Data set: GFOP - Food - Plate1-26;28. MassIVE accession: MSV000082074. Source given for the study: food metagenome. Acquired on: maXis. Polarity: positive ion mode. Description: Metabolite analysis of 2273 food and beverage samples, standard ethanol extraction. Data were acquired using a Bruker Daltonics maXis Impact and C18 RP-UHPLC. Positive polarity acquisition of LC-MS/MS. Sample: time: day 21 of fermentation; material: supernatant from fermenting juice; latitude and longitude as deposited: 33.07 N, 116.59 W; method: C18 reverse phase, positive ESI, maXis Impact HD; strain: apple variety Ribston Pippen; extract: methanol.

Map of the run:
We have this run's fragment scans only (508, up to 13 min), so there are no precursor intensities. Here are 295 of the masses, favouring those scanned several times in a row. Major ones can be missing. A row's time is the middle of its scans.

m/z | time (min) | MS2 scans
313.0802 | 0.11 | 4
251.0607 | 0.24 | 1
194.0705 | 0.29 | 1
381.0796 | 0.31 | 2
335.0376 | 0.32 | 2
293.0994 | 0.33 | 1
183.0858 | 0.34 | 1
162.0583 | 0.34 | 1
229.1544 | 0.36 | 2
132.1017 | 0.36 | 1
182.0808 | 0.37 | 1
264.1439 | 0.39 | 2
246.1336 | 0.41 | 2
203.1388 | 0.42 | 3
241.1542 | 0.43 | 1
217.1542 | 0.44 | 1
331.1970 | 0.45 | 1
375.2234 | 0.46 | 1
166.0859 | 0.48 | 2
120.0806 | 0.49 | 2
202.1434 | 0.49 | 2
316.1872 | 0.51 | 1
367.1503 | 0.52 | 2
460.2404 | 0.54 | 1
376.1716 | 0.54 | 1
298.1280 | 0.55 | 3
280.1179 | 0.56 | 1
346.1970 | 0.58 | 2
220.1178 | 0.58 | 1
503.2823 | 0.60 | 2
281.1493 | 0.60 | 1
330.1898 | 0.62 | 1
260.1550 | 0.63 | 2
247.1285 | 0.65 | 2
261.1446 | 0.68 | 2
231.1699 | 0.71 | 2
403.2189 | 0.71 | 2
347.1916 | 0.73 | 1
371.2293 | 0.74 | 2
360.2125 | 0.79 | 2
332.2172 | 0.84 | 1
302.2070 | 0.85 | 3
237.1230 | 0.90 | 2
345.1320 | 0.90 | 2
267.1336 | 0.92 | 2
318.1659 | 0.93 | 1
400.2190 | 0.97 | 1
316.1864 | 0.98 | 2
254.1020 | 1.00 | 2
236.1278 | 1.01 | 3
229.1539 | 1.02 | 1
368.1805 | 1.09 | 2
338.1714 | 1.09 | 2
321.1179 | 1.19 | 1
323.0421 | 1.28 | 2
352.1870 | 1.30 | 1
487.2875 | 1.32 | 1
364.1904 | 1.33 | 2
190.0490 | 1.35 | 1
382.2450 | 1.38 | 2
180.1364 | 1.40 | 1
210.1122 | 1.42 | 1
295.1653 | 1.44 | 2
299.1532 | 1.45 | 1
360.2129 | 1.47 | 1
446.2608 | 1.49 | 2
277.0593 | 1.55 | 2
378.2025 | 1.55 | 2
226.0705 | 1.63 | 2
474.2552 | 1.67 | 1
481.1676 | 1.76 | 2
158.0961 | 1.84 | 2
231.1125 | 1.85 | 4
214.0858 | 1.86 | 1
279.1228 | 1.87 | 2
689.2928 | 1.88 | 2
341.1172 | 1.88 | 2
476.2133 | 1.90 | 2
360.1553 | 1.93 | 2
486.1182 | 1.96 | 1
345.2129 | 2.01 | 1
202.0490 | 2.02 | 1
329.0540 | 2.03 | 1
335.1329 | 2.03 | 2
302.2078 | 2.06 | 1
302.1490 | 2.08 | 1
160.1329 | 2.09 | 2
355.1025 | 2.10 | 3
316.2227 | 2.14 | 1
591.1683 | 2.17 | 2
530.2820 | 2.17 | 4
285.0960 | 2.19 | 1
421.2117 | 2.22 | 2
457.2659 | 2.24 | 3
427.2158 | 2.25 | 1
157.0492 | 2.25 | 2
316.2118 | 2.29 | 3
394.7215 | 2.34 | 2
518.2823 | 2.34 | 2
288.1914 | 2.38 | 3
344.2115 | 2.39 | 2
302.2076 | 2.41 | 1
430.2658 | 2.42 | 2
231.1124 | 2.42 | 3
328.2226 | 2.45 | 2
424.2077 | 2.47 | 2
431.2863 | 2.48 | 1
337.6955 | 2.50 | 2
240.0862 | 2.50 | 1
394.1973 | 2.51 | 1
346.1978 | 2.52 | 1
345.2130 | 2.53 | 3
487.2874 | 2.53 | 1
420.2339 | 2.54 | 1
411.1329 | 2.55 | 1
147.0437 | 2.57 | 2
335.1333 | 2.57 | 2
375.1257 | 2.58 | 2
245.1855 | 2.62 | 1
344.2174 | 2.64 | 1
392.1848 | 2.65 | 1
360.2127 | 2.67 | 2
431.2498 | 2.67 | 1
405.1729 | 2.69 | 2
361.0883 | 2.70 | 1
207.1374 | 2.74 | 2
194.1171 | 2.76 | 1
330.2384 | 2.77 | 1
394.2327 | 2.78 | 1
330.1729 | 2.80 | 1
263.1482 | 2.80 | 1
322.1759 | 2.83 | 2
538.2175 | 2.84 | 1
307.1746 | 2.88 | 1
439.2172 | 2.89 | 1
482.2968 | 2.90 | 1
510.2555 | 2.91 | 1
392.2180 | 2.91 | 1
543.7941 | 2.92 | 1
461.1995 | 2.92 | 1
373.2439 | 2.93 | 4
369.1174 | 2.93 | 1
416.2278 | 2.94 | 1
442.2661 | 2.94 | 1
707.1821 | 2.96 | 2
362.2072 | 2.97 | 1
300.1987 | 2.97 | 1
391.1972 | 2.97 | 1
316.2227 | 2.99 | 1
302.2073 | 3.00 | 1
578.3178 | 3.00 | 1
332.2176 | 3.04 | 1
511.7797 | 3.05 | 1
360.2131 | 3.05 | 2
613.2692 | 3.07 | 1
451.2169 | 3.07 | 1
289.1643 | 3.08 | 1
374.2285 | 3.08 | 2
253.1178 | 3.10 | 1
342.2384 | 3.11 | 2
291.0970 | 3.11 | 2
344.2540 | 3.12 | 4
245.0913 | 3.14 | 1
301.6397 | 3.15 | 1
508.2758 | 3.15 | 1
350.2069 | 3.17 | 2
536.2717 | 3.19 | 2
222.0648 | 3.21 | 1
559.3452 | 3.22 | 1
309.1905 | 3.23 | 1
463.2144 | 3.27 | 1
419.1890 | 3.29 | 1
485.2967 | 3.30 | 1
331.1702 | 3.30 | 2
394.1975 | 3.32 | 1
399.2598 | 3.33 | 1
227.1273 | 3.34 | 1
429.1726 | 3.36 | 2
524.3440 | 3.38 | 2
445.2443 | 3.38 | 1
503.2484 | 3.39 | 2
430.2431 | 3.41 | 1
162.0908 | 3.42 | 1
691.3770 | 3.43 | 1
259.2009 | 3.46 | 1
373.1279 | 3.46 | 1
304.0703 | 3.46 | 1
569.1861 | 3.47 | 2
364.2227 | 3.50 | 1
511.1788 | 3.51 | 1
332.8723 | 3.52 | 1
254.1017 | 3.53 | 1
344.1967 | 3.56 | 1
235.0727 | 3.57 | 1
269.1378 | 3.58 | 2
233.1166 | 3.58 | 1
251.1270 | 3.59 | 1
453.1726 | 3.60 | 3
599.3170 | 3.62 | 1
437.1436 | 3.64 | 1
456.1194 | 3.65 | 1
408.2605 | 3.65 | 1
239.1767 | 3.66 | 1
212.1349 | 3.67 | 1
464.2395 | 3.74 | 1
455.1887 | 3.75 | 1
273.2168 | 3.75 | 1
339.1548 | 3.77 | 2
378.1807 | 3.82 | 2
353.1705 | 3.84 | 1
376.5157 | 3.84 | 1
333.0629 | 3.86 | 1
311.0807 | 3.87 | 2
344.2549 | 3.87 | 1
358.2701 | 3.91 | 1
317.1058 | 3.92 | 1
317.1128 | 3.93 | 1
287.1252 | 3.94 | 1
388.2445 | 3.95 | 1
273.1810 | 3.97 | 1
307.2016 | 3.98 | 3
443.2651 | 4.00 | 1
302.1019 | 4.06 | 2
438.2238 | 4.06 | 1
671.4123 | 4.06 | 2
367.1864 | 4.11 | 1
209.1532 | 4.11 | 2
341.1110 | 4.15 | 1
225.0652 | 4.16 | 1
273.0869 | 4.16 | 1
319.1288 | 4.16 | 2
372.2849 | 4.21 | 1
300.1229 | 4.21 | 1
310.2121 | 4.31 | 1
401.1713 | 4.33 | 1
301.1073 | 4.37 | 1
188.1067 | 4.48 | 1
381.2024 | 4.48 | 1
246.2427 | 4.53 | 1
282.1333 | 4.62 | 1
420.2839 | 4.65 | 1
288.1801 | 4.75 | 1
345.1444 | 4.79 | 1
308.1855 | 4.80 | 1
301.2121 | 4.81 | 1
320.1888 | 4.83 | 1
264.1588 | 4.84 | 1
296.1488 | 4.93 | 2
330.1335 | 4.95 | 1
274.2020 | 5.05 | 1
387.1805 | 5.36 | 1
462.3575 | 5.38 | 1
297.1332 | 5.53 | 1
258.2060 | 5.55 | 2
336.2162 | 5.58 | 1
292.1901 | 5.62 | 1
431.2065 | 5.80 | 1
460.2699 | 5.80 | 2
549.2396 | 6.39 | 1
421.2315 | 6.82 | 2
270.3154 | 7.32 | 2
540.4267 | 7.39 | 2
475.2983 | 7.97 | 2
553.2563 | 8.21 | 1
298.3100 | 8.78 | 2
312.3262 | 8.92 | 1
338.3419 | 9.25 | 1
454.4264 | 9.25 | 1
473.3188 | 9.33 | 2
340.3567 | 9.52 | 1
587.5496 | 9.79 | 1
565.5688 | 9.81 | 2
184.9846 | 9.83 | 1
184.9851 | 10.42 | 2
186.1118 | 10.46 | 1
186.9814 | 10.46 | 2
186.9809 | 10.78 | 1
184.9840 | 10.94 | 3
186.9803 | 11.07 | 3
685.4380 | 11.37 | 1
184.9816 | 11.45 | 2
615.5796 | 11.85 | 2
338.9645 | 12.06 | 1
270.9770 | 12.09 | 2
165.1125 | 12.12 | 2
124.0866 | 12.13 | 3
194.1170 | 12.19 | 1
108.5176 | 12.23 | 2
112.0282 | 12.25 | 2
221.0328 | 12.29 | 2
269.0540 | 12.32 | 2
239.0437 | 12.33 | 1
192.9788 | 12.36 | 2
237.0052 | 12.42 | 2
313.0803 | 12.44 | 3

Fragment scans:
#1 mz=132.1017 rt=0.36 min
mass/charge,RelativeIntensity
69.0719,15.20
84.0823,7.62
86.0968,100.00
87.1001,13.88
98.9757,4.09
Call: [M+H]+ of C6H13NO2; a weak lead is Leucine, CC(C)CC(N)C(=O)O or something close to it. Confidence 0.52. Likely class: Carboxylic acids and derivatives. This scan alone may not settle the call.
Assigned peaks:
86.0968 C5H12N+

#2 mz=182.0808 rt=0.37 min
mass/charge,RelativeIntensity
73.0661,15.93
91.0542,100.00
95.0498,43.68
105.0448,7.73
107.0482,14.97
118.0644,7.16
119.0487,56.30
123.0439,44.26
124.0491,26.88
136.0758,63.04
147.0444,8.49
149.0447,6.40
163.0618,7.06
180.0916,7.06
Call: Likely Tyrosine, NC(Cc1ccc(O)cc1)C(=O)O (C9H11NO3, [M+H]+). Confidence 0.87. Likely class: Carboxylic acids and derivatives.
Possible structures for C9H11NO3 [M+H]+ (probability):
Tyrosine, NC(Cc1ccc(O)cc1)C(=O)O, p=87%
not listed, p=13%
Assigned peaks:
91.0542 C7H7+ benzyl/tropylium
95.0498 C6H7O+
107.0482 C7H7O+ hydroxybenzyl
118.0644 C8H8N+
119.0487 C8H7O+
123.0439 C7H7O2+
136.0758 C8H10NO+ tyrosine immonium
147.0444 C9H7O2+

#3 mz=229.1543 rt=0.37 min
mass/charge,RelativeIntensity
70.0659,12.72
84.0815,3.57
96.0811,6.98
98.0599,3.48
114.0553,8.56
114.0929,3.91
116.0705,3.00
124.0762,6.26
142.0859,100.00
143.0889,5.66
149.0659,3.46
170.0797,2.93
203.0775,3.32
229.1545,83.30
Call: [M]+ of C11H21N2O3; best candidate, uncertain: Tmap, CC(C(=O)N1CCCC1C(=O)[O-])[N+](C)(C)C. This scan alone may not settle the call. Confidence 0.63.
Possible structures for C11H20N2O3 [M]+ (probability):
Tmap, CC(C(=O)N1CCCC1C(=O)[O-])[N+](C)(C)C, p=63%
not listed, p=37%
Assigned peaks:
70.0659 C4H8N+
96.0811 C6H10N+
114.0553 C5H8NO2+
124.0762 C7H10NO+
142.0859 C7H12NO2+
229.1545 precursor

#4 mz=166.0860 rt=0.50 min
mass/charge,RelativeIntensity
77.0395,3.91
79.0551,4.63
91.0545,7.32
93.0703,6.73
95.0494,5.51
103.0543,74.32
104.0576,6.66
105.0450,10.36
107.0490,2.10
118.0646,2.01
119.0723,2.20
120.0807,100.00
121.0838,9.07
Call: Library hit: Phenylalanine; C9H11NO2; [M+H]+; NC(Cc1ccccc1)C(=O)O. Compound class: Organic acids and derivatives / Carboxylic acids and derivatives.
Assigned peaks:
79.0551 C6H7+
91.0545 C7H7+ benzyl/tropylium
93.0703 C7H9+
95.0494 C6H7O+
103.0543 C8H7+
118.0646 C8H8N+
120.0807 C8H10N+ phenylalanine immonium

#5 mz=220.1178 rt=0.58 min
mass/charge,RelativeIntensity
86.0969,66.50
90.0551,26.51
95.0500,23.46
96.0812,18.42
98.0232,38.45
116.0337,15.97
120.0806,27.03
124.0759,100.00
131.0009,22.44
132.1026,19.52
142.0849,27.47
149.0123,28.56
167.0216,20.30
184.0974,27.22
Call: [M+H]+ of C9H17NO5; best candidate, uncertain: pantothenic acid, CC(C)(CO)C(O)C(=O)NCCC(=O)O. Confidence 0.63.
Possible structures for C9H17NO5 [M+H]+ (probability):
pantothenic acid, CC(C)(CO)C(O)C(=O)NCCC(=O)O, p=63%
3-[(3,5-dihydroxy-3-methylpentanoyl)amino]propanoic acid, CC(O)(CCO)CC(=O)NCCC(=O)O, p=8%
3-[(2,4-dihydroxy-4-methylpentanoyl)amino]propanoic acid, CC(C)(O)CC(O)C(=O)NCCC(=O)O, p=4%
3-[(2,5-dihydroxy-4-methylpentanoyl)amino]propanoic acid, CC(CO)CC(O)C(=O)NCCC(=O)O, p=4%
not listed, p=21%
Assigned peaks:
86.0969 C5H12N+
90.0551 C3H8NO2+
96.0812 C6H10N+
98.0232 C4H4NO2+
116.0337 C4H6NO3+
120.0806 C8H10N+
124.0759 C7H10NO+
132.1026 C6H14NO2+
184.0974 C9H14NO3+

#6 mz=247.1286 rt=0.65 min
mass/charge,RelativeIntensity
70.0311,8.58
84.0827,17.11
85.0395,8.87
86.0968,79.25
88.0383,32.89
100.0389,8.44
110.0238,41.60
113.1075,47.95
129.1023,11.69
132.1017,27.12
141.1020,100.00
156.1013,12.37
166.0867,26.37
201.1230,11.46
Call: Level 3: C10H18N2O5 | [M+H]+ | aspartylleucine or isomer | CC(C)CC(NC(=O)C(N)CC(=O)O)C(=O)O. (Carboxylic acids and derivatives).
Assigned peaks:
85.0395 C3H5N2O+
86.0968 C5H12N+
88.0383 C3H6NO2+
110.0238 C5H4NO2+
113.1075 C6H13N2+
129.1023 C6H13N2O+
132.1017 C6H14NO2+
141.1020 C7H13N2O+
156.1013 C8H14NO2+
166.0867 C9H12NO2+
201.1230 C9H17N2O3+

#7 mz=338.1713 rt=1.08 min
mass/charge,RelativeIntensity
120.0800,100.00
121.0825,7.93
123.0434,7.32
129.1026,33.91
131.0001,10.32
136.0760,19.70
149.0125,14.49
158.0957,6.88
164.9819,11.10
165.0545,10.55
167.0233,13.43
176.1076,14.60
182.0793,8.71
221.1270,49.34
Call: [M+H]+ of C16H23N3O5; a weak lead is Thr-Phe-Ala, CC(NC(=O)C(Cc1ccccc1)NC(=O)C(N)C(C)O)C(=O)O or something close to it. Confidence 0.53.
Assigned peaks:
120.0800 C8H10N+
123.0434 C7H7O2+
129.1026 C6H13N2O+
136.0760 C8H10NO+
158.0957 C11H12N+
165.0545 C9H9O3+
176.1076 C11H14NO+

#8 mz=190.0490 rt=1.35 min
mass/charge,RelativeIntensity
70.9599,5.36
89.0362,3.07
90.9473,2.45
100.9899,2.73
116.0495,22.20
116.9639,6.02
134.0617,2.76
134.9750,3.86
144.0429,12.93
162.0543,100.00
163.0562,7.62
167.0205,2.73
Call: C10H7NO3, seen as [M+H]+. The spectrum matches Kynurenic acid, O=C(O)c1cc(=O)c2ccccc2[nH]1 (MSI level 2). The isomer 1-oxo-1,2-dihydroisoquinoline-3-carboxylic acid (O=C(O)c1cc2ccccc2c(=O)[nH]1) fits about as well. Compound class: Quinolines and derivatives.
Assigned peaks:
116.0495 C8H6N+
162.0543 C9H8NO2+

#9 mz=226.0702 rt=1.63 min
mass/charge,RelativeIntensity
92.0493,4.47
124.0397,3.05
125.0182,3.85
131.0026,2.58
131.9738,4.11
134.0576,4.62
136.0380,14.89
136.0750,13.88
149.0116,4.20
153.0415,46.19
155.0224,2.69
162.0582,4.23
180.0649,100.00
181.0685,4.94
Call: [M+H]+ of C10H11NO5; a weak lead is CC(Nc1cc(C(=O)O)ccc1O)C(=O)O or something close to it. Confidence 0.61. Likely class: Carboxylic acids and derivatives.
Possible structures for C10H11NO5 [M+H]+ (probability):
CC(Nc1cc(C(=O)O)ccc1O)C(=O)O, p=15%
not listed, p=85%
Assigned peaks:
92.0493 C6H6N+
136.0750 C8H10NO+
153.0415 C7H7NO3+•
180.0649 C9H10NO3+

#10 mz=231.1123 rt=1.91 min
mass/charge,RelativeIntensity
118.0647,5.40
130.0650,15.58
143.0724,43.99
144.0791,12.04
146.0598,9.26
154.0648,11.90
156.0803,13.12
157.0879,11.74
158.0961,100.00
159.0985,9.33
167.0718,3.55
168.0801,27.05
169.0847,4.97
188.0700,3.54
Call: Tetrahydroharman-3-carboxylic acid, C13H14N2O2, [M+H]+, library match (level 2). SMILES c1ccc2[nH]c3c(c2c1)CC(C(=O)O)NC3C. Class: Harmala alkaloids.
Assigned peaks:
118.0647 C8H8N+
130.0650 C9H8N+ indolylmethyl (quinolinium)
143.0724 C10H9N+•
146.0598 C9H8NO+
154.0648 C11H8N+
156.0803 C11H10N+
157.0879 C11H11N+•
158.0961 C11H12N+
168.0801 C12H10N+
188.0700 C11H10NO2+

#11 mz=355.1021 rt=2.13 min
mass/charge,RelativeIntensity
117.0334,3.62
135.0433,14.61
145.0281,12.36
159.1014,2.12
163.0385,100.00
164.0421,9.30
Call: Neutral formula C16H18O9 ([M+H]+); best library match Chlorogenic Acid, SMILES Oc1ccc(C=CC(=O)OC2CC(O)(C(=O)O)CC(O)C2O)cc1O. Alternative with the same formula: Cryptochlorogenic acid (O=C(C=Cc1ccc(O)c(O)c1)OC1C(O)CC(O)(C(=O)O)CC1O). (Organic oxygen compounds > Organooxygen compounds).
Assigned peaks:
117.0334 C8H5O+
135.0433 C8H7O2+
145.0281 C9H5O2+
163.0385 C9H7O3+

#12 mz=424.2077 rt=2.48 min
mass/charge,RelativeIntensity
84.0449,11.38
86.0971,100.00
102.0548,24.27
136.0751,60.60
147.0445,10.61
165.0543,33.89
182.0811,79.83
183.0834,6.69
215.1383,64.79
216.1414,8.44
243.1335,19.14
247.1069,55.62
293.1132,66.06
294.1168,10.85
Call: [M+H]+ of C20H29N3O7; a weak lead is Ile-Glu-Tyr, CCC(C)C(N)C(=O)NC(CCC(=O)O)C(=O)NC(Cc1ccc(O)cc1)C(=O)O or something close to it. Confidence 0.52. Likely class: Polypeptides.
Possible structures for C20H29N3O7 [M+H]+ (probability):
Ile-Glu-Tyr, CCC(C)C(N)C(=O)NC(CCC(=O)O)C(=O)NC(Cc1ccc(O)cc1)C(=O)O, p=19%
Leu-Glu-Tyr, CC(C)CC(N)C(=O)NC(CCC(=O)O)C(=O)NC(Cc1ccc(O)cc1)C(=O)O, p=6%
not listed, p=75%
Assigned peaks:
84.0449 C4H6NO+
86.0971 C5H12N+
102.0548 C4H8NO2+
136.0751 C8H10NO+
147.0445 C9H7O2+
165.0543 C9H9O3+
182.0811 C9H12NO3+
215.1383 C10H19N2O3+
243.1335 C11H19N2O4+
247.1069 C13H15N2O3+
293.1132 C14H17N2O5+

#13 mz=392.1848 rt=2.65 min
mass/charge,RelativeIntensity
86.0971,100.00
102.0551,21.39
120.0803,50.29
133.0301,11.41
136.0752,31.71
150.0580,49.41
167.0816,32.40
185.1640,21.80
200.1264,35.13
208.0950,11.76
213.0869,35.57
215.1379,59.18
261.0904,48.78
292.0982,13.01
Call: [M+H]+ of C16H29N3O6S; a weak lead is Ile-Met-Glu, CCC(C)C(N)C(=O)NC(CCSC)C(=O)NC(CCC(=O)O)C(=O)O or something close to it. Confidence 0.50. Likely class: Polypeptides.
Assigned peaks:
86.0971 C5H12N+
102.0551 C4H8NO2+
120.0803 C8H10N+
136.0752 C8H10NO+
150.0580 C5H12NO2S+
167.0816 C8H11N2O2+
185.1640 C10H21N2O+
213.0869 C9H13N2O4+
215.1379 C10H19N2O3+
261.0904 C10H17N2O4S+

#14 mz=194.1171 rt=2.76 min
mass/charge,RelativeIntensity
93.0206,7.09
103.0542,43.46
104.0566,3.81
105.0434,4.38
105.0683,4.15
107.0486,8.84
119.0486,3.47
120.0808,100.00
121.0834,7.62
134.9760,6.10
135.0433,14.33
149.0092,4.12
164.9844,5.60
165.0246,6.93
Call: [M+H]+ of C11H15NO2; best candidate, uncertain: Ethyl L-phenylalanate, CCOC(=O)C(N)Cc1ccccc1. Confidence 0.61.
Possible structures for C11H15NO2 [M+H]+ (probability):
Ethyl L-phenylalanate, CCOC(=O)C(N)Cc1ccccc1, p=61%
not listed, p=39%
Assigned peaks:
103.0542 C8H7+
107.0486 C7H7O+
120.0808 C8H10N+
135.0433 C8H7O2+

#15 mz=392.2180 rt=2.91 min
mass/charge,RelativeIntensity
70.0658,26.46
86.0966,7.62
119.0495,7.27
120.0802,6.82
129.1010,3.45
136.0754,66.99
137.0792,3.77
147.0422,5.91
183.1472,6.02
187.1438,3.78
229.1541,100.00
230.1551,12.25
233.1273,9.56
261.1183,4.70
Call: [M+H]+ of C20H29N3O5; a weak lead is Tyr-Pro-Ile, CCC(C)C(NC(=O)C1CCCN1C(=O)C(N)Cc1ccc(O)cc1)C(=O)O or something close to it. Confidence 0.52.
Possible structures for C20H29N3O5 [M+H]+ (probability):
Tyr-Pro-Ile, CCC(C)C(NC(=O)C1CCCN1C(=O)C(N)Cc1ccc(O)cc1)C(=O)O, p=11%
not listed, p=89%
Assigned peaks:
70.0658 C4H8N+
86.0966 C5H12N+
119.0495 C8H7O+
120.0802 C8H10N+
136.0754 C8H10NO+
229.1541 C11H21N2O3+
233.1273 C13H17N2O2+

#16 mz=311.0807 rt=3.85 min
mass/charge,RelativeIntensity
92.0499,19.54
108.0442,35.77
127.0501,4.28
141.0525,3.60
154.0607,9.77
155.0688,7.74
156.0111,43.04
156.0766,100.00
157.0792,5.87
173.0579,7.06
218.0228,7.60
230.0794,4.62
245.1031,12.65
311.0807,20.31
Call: Likely Sulfadimethoxine, COc1cc(NS(=O)(=O)c2ccc(N)cc2)nc(OC)n1 (C12H14N4O4S, [M+H]+). Confidence 0.79. Likely class: Benzene and substituted derivatives.
Possible structures for C12H14N4O4S [M+H]+ (probability):
Sulfadimethoxine, COc1cc(NS(=O)(=O)c2ccc(N)cc2)nc(OC)n1, p=79%
sulphamoprine, COc1cc(OC)nc(NS(=O)(=O)c2ccc(N)cc2)n1, p=9%
Sulfadoxine, COc1ncnc(NS(=O)(=O)c2ccc(N)cc2)c1OC, p=5%
not listed, p=7%
Assigned peaks:
92.0499 C6H6N+
108.0442 C6H6NO+
127.0501 C5H7N2O2+
154.0607 C6H8N3O2+
156.0111 C6H6NO2S+
156.0766 C6H10N3O2+
218.0228 C6H8N3O4S+
245.1031 C12H13N4O2+
311.0807 precursor

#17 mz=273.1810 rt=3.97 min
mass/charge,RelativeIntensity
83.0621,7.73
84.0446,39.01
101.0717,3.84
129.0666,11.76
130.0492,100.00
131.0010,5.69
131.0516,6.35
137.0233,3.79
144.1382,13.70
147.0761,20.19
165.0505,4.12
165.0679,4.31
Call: [M+H]+ of C13H24N2O4; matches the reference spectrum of CCCCCCCC(=O)NC(CCC(N)=O)C(=O)O.
Assigned peaks:
84.0446 C4H6NO+
101.0717 C4H9N2O+
129.0666 C5H9N2O2+
130.0492 C5H8NO3+
144.1382 C8H18NO+
147.0761 C5H11N2O3+

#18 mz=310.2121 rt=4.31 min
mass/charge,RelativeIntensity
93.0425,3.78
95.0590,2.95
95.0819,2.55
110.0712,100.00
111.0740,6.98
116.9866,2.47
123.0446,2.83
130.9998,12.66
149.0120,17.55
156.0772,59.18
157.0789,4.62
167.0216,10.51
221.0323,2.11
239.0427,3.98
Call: Putatively C10:0 N-Acyl Histidine (C16H27N3O3, [M+H]+): CCCCCCCCCC(=O)NC(Cc1c[nH]cn1)C(=O)O Could also be His-C10:0 (CCCCCCCCCC(=O)NC(Cc1ncc[nH]1)C(=O)O).
Assigned peaks:
110.0712 C5H8N3+
156.0772 C6H10N3O2+

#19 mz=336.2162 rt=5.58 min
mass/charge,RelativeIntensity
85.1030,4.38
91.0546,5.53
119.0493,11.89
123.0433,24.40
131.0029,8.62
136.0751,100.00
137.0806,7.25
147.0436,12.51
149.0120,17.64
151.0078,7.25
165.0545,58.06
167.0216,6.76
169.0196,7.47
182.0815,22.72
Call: Neutral formula C19H29NO4 ([M+H]+); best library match C10:0 N-Acyl Tyrosine, SMILES CCCCCCCCCC(=O)NC(Cc1ccc(O)cc1)C(=O)O. (Organic acids and derivatives > Carboxylic acids and derivatives).
Assigned peaks:
91.0546 C7H7+ benzyl/tropylium
119.0493 C8H7O+
123.0433 C7H7O2+
136.0751 C8H10NO+ tyrosine immonium
147.0436 C9H7O2+
165.0545 C9H9O3+
182.0815 C9H12NO3+

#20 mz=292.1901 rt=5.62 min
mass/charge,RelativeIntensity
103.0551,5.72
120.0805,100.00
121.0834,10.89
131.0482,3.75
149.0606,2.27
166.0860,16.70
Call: [M+H]+, C17H25NO3, C(c1ccccc1)C(NC(=O)CCCCCCC)C(=O)O, Phe-C8:0 [level 2] Isomers are not excluded.
Assigned peaks:
103.0551 C8H7+
120.0805 C8H10N+ phenylalanine immonium
131.0482 C9H7O+
166.0860 C9H12NO2+

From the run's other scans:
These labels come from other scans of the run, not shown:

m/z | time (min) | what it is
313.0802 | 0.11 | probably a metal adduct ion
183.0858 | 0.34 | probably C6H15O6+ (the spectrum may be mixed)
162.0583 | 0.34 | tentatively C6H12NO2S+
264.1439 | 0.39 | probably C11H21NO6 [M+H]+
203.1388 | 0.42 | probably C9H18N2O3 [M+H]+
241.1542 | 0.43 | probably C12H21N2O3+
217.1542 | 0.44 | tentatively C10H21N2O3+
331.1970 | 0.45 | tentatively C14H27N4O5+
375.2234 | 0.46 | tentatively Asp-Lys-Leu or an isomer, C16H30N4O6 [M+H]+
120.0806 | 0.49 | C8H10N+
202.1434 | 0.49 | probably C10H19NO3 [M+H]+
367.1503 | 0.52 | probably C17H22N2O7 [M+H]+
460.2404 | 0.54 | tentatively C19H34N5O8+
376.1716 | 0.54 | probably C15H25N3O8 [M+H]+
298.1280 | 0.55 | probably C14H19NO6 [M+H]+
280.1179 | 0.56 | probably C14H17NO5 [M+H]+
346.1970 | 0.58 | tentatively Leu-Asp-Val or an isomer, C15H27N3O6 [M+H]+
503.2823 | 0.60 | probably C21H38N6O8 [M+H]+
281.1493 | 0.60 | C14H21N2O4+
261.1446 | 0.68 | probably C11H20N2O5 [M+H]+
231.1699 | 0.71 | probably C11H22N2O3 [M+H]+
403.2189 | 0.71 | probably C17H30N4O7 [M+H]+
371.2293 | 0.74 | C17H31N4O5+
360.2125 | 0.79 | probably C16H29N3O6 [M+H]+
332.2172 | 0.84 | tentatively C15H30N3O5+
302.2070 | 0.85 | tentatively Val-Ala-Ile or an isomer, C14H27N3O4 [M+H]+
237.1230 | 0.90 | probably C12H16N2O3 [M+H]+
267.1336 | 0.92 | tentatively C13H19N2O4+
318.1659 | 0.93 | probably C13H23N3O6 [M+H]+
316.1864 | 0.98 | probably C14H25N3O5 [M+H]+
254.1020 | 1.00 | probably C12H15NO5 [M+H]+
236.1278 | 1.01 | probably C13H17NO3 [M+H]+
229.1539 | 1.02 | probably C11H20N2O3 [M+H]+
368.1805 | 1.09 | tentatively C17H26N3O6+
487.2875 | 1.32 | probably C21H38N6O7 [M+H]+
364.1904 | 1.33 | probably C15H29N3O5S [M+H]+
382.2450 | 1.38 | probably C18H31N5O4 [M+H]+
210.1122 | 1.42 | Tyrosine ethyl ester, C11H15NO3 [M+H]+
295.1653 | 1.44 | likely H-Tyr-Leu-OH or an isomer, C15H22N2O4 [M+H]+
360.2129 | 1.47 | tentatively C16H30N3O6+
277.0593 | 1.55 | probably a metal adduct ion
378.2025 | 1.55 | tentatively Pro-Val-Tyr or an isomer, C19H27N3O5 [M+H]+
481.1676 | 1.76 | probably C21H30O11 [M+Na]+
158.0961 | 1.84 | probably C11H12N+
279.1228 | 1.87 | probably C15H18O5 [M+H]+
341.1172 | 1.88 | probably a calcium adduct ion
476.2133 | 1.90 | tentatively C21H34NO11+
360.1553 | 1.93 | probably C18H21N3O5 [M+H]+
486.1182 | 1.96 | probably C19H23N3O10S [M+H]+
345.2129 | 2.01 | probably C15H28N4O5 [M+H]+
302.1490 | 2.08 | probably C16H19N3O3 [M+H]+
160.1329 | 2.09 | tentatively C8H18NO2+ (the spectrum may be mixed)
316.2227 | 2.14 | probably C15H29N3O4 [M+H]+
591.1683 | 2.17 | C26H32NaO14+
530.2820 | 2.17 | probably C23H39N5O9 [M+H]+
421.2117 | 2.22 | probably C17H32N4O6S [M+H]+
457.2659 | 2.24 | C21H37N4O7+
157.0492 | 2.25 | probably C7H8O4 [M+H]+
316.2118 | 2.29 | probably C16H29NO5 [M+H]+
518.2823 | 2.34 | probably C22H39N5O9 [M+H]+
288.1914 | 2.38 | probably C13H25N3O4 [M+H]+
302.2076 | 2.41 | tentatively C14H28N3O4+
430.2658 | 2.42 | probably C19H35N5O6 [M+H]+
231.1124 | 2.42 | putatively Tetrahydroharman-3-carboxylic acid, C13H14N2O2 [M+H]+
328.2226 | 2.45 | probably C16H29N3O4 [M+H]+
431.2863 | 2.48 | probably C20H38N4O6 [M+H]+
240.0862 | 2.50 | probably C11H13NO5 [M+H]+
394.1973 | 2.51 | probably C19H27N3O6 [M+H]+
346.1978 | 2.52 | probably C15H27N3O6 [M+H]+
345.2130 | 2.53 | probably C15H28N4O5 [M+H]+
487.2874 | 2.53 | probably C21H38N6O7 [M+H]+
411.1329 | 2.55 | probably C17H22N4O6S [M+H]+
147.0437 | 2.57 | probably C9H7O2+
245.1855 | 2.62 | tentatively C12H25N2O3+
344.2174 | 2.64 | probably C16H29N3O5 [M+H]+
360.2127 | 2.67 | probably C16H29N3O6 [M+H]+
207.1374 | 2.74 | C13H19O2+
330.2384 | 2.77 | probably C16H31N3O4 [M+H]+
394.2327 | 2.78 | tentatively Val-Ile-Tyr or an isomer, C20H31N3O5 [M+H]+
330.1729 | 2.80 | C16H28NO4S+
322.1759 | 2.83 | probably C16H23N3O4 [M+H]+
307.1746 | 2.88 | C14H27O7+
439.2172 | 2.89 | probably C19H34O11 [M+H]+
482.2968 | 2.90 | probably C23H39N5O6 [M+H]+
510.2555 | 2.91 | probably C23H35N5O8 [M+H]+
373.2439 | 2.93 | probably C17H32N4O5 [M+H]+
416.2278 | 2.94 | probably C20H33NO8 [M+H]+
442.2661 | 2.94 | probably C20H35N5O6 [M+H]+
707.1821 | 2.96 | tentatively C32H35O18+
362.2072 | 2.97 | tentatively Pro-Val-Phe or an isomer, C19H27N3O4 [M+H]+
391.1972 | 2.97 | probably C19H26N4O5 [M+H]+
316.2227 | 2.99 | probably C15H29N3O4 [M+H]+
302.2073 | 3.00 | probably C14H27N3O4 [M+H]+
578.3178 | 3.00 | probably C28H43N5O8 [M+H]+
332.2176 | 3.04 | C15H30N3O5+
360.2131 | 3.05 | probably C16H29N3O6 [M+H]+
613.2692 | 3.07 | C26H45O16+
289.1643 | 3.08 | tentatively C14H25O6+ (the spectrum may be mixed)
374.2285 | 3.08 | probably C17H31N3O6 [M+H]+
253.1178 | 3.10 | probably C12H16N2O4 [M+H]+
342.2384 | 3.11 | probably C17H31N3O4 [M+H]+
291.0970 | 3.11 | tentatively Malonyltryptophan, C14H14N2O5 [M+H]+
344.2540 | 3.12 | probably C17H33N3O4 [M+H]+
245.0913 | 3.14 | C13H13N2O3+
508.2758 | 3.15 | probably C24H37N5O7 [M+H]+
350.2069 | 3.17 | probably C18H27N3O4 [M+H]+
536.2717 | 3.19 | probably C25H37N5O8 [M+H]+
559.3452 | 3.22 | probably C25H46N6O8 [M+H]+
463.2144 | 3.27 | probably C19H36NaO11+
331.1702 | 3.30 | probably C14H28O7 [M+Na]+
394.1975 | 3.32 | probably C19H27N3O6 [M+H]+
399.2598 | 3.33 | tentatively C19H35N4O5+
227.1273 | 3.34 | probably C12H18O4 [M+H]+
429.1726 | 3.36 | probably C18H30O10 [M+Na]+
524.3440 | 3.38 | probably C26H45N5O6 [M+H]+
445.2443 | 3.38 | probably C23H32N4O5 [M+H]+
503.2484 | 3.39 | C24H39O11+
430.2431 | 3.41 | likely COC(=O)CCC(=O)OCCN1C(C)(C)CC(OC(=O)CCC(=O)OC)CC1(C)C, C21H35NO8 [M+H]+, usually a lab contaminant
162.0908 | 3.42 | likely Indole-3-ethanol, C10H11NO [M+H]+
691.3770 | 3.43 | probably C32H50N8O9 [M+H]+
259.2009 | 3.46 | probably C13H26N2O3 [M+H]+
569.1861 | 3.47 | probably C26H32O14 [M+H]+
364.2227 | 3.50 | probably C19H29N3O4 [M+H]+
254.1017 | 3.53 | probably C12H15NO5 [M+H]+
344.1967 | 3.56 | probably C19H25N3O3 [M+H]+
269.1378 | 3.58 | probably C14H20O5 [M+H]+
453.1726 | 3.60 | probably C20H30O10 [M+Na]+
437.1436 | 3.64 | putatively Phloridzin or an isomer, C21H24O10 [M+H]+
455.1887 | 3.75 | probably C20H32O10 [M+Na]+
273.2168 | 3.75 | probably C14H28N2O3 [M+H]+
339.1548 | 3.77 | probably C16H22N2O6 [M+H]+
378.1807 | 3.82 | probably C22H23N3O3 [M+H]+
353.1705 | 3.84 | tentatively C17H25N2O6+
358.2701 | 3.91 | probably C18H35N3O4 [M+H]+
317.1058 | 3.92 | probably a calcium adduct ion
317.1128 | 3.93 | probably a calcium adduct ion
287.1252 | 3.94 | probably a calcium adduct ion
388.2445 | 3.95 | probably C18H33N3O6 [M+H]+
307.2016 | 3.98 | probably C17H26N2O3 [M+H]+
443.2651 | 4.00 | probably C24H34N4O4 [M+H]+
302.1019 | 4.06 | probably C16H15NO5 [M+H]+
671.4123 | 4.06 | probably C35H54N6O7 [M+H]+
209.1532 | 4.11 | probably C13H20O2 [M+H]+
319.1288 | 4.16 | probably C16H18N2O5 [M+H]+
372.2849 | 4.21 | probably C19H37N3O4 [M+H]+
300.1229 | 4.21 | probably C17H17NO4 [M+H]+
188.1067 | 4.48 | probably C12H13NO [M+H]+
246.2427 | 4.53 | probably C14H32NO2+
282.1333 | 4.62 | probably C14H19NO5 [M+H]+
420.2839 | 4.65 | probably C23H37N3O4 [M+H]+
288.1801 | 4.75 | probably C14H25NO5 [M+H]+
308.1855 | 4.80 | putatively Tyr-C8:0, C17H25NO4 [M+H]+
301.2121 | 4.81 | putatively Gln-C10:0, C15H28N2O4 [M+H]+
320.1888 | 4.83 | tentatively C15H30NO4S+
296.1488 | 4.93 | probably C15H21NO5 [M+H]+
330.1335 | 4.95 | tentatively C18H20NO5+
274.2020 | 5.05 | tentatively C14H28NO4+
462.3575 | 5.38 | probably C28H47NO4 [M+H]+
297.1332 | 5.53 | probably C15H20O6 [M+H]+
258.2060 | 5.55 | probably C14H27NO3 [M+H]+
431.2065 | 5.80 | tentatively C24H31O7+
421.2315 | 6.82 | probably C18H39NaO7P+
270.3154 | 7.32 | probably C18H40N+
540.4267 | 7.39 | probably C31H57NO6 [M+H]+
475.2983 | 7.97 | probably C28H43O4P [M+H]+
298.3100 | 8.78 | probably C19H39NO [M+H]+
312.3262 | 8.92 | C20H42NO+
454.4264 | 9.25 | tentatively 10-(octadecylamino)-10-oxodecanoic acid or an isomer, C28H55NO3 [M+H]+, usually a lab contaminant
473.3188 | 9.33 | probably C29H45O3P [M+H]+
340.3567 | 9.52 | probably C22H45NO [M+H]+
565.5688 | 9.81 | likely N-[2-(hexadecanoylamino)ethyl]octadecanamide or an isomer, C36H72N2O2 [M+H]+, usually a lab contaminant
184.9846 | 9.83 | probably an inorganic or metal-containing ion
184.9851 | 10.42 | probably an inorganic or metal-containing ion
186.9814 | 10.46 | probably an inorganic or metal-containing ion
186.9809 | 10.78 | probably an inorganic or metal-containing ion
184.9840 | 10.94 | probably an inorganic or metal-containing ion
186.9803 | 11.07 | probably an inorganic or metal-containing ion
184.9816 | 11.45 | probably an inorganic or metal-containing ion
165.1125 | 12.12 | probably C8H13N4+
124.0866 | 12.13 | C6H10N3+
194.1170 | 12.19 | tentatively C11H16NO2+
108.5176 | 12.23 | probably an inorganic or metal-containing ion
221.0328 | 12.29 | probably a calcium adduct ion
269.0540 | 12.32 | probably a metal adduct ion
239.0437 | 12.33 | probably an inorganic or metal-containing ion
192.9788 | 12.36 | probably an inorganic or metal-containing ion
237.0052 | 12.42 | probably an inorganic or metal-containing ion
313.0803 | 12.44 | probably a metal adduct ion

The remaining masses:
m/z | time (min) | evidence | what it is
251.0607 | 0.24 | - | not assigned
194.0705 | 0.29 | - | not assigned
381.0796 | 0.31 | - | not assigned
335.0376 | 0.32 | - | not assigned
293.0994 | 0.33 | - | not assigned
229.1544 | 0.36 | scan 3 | tentatively Tmap, C11H21N2O3 [M]+
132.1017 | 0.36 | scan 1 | tentatively Leucine or an isomer, C6H13NO2 [M+H]+
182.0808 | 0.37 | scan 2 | likely Tyrosine, C9H11NO3 [M+H]+
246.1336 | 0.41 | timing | probably [M+H-H2O]+ of the molecule that gives 264.1439 (C11H21NO6)
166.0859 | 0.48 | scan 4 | putatively Phenylalanine, C9H11NO2 [M+H]+
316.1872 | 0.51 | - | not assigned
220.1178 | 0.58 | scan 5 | tentatively pantothenic acid, C9H17NO5 [M+H]+
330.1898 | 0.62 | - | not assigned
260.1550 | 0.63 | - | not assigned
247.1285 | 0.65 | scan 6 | tentatively aspartylleucine or an isomer, C10H18N2O5 [M+H]+
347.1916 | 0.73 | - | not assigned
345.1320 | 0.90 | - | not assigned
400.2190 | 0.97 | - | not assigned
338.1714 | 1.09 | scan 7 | tentatively Thr-Phe-Ala or an isomer, C16H23N3O5 [M+H]+
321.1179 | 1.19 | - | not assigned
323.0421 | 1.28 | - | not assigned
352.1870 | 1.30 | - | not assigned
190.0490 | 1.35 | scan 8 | putatively Kynurenic acid or an isomer, C10H7NO3 [M+H]+
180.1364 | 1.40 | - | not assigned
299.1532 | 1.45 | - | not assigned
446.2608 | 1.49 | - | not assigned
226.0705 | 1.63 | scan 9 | tentatively CC(Nc1cc(C(=O)O)ccc1O)C(=O)O or an isomer, C10H11NO5 [M+H]+
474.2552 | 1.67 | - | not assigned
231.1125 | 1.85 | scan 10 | putatively Tetrahydroharman-3-carboxylic acid, C13H14N2O2 [M+H]+
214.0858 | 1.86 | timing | probably [M+H-NH3]+ of the molecule that gives 231.1125 (putatively Tetrahydroharman-3-carboxylic acid)
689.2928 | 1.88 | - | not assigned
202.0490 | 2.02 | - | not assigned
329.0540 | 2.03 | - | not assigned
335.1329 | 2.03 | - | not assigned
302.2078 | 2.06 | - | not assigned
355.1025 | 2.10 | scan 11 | putatively Chlorogenic Acid or an isomer, C16H18O9 [M+H]+
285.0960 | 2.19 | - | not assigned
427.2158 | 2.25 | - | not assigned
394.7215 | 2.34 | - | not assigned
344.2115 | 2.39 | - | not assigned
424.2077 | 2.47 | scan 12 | tentatively Ile-Glu-Tyr or an isomer, C20H29N3O7 [M+H]+
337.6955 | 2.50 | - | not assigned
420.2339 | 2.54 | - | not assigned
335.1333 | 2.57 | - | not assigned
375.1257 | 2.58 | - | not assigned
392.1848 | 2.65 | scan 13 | tentatively Ile-Met-Glu or an isomer, C16H29N3O6S [M+H]+
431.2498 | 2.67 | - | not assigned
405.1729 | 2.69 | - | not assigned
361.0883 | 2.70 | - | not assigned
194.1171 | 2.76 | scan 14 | tentatively Ethyl L-phenylalanate, C11H15NO2 [M+H]+
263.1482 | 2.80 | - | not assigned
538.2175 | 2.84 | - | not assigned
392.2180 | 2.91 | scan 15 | tentatively Tyr-Pro-Ile or an isomer, C20H29N3O5 [M+H]+
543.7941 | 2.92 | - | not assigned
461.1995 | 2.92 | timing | probably [M+Na]+ of the molecule that gives 439.2172 (C19H34O11)
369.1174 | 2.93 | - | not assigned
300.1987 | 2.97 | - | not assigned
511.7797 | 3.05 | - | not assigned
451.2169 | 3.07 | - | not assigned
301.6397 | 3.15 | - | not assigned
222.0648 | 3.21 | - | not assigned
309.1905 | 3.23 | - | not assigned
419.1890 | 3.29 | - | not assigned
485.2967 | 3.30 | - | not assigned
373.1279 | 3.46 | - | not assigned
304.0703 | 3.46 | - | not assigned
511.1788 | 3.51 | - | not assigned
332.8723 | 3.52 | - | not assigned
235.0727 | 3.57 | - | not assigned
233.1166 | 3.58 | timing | probably [M+H-2H2O]+ of the molecule that gives 269.1378 (C14H20O5)
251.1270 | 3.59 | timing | probably [M+H-H2O]+ of the molecule that gives 269.1378 (C14H20O5)
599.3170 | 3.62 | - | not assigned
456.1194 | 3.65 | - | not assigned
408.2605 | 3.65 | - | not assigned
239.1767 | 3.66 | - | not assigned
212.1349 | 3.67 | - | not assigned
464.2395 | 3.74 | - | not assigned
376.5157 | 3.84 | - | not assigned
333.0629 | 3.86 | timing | probably [M+Na]+ of the molecule that gives 311.0807 (likely Sulfadimethoxine), often an added standard
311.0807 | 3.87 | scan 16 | likely Sulfadimethoxine, C12H14N4O4S [M+H]+, often an added standard
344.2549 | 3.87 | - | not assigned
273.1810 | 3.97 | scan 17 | putatively CCCCCCCC(=O)NC(CCC(N)=O)C(=O)O, C13H24N2O4 [M+H]+
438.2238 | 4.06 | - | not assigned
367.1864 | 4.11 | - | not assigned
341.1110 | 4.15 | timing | probably [M+Na]+ of the molecule that gives 319.1288 (C16H18N2O5)
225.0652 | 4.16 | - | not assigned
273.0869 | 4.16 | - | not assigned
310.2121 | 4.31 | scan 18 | putatively C10:0 N-Acyl Histidine or an isomer, C16H27N3O3 [M+H]+
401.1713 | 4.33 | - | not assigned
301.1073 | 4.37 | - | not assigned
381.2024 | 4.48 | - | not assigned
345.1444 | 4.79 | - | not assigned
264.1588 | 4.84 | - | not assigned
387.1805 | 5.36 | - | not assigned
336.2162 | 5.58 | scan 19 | putatively C10:0 N-Acyl Tyrosine, C19H29NO4 [M+H]+
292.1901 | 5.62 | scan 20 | putatively Phe-C8:0, C17H25NO3 [M+H]+
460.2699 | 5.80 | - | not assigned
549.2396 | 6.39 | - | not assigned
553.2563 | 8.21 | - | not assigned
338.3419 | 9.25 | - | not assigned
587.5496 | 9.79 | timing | probably [M+Na]+ of the molecule that gives 565.5688 (likely N-[2-(hexadecanoylamino)ethyl]octadecanamide or an isomer), usually a lab contaminant
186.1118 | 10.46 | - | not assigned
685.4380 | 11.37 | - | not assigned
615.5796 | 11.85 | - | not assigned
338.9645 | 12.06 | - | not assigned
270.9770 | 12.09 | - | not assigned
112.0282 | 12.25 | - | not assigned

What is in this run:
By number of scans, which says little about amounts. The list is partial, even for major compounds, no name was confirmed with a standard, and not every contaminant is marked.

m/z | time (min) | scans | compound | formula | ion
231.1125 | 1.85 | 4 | putatively Tetrahydroharman-3-carboxylic acid | C13H14N2O2 | [M+H]+
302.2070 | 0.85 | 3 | tentatively Val-Ala-Ile or an isomer | C14H27N3O4 | [M+H]+
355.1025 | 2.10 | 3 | putatively Chlorogenic Acid or an isomer | C16H18O9 | [M+H]+
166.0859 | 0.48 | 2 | putatively Phenylalanine | C9H11NO2 | [M+H]+
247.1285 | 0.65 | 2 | tentatively aspartylleucine or an isomer | C10H18N2O5 | [M+H]+
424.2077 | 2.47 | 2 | tentatively Ile-Glu-Tyr or an isomer | C20H29N3O7 | [M+H]+
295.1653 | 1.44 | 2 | likely H-Tyr-Leu-OH or an isomer | C15H22N2O4 | [M+H]+
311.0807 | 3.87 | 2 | likely Sulfadimethoxine, often an added standard | C12H14N4O4S | [M+H]+
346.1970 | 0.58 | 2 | tentatively Leu-Asp-Val or an isomer | C15H27N3O6 | [M+H]+
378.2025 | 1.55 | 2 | tentatively Pro-Val-Tyr or an isomer | C19H27N3O5 | [M+H]+
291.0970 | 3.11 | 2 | tentatively Malonyltryptophan | C14H14N2O5 | [M+H]+
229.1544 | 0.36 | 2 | tentatively Tmap | C11H21N2O3 | [M]+
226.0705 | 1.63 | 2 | tentatively CC(Nc1cc(C(=O)O)ccc1O)C(=O)O or an isomer | C10H11NO5 | [M+H]+
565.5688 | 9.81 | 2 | likely N-[2-(hexadecanoylamino)ethyl]octadecanamide or an isomer, usually a lab contaminant | C36H72N2O2 | [M+H]+
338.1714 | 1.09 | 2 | tentatively Thr-Phe-Ala or an isomer | C16H23N3O5 | [M+H]+
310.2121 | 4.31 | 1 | putatively C10:0 N-Acyl Histidine or an isomer | C16H27N3O3 | [M+H]+
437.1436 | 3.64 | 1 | putatively Phloridzin or an isomer | C21H24O10 | [M+H]+
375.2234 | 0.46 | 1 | tentatively Asp-Lys-Leu or an isomer | C16H30N4O6 | [M+H]+
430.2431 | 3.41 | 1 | likely COC(=O)CCC(=O)OCCN1C(C)(C)CC(OC(=O)CCC(=O)OC)CC1(C)C, usually a lab contaminant | C21H35NO8 | [M+H]+
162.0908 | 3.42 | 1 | likely Indole-3-ethanol | C10H11NO | [M+H]+
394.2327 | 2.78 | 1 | tentatively Val-Ile-Tyr or an isomer | C20H31N3O5 | [M+H]+
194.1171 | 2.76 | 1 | tentatively Ethyl L-phenylalanate | C11H15NO2 | [M+H]+
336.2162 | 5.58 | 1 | putatively C10:0 N-Acyl Tyrosine | C19H29NO4 | [M+H]+
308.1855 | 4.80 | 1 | putatively Tyr-C8:0 | C17H25NO4 | [M+H]+
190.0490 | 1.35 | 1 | putatively Kynurenic acid or an isomer | C10H7NO3 | [M+H]+
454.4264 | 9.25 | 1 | tentatively 10-(octadecylamino)-10-oxodecanoic acid or an isomer, usually a lab contaminant | C28H55NO3 | [M+H]+
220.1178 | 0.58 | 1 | tentatively pantothenic acid | C9H17NO5 | [M+H]+
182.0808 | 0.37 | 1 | likely Tyrosine | C9H11NO3 | [M+H]+
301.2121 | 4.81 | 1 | putatively Gln-C10:0 | C15H28N2O4 | [M+H]+
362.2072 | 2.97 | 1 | tentatively Pro-Val-Phe or an isomer | C19H27N3O4 | [M+H]+
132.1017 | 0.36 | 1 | tentatively Leucine or an isomer | C6H13NO2 | [M+H]+
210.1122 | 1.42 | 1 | Tyrosine ethyl ester | C11H15NO3 | [M+H]+
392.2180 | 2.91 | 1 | tentatively Tyr-Pro-Ile or an isomer | C20H29N3O5 | [M+H]+
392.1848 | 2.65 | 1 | tentatively Ile-Met-Glu or an isomer | C16H29N3O6S | [M+H]+
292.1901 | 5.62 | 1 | putatively Phe-C8:0 | C17H25NO3 | [M+H]+
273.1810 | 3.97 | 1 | putatively CCCCCCCC(=O)NC(CCC(N)=O)C(=O)O | C13H24N2O4 | [M+H]+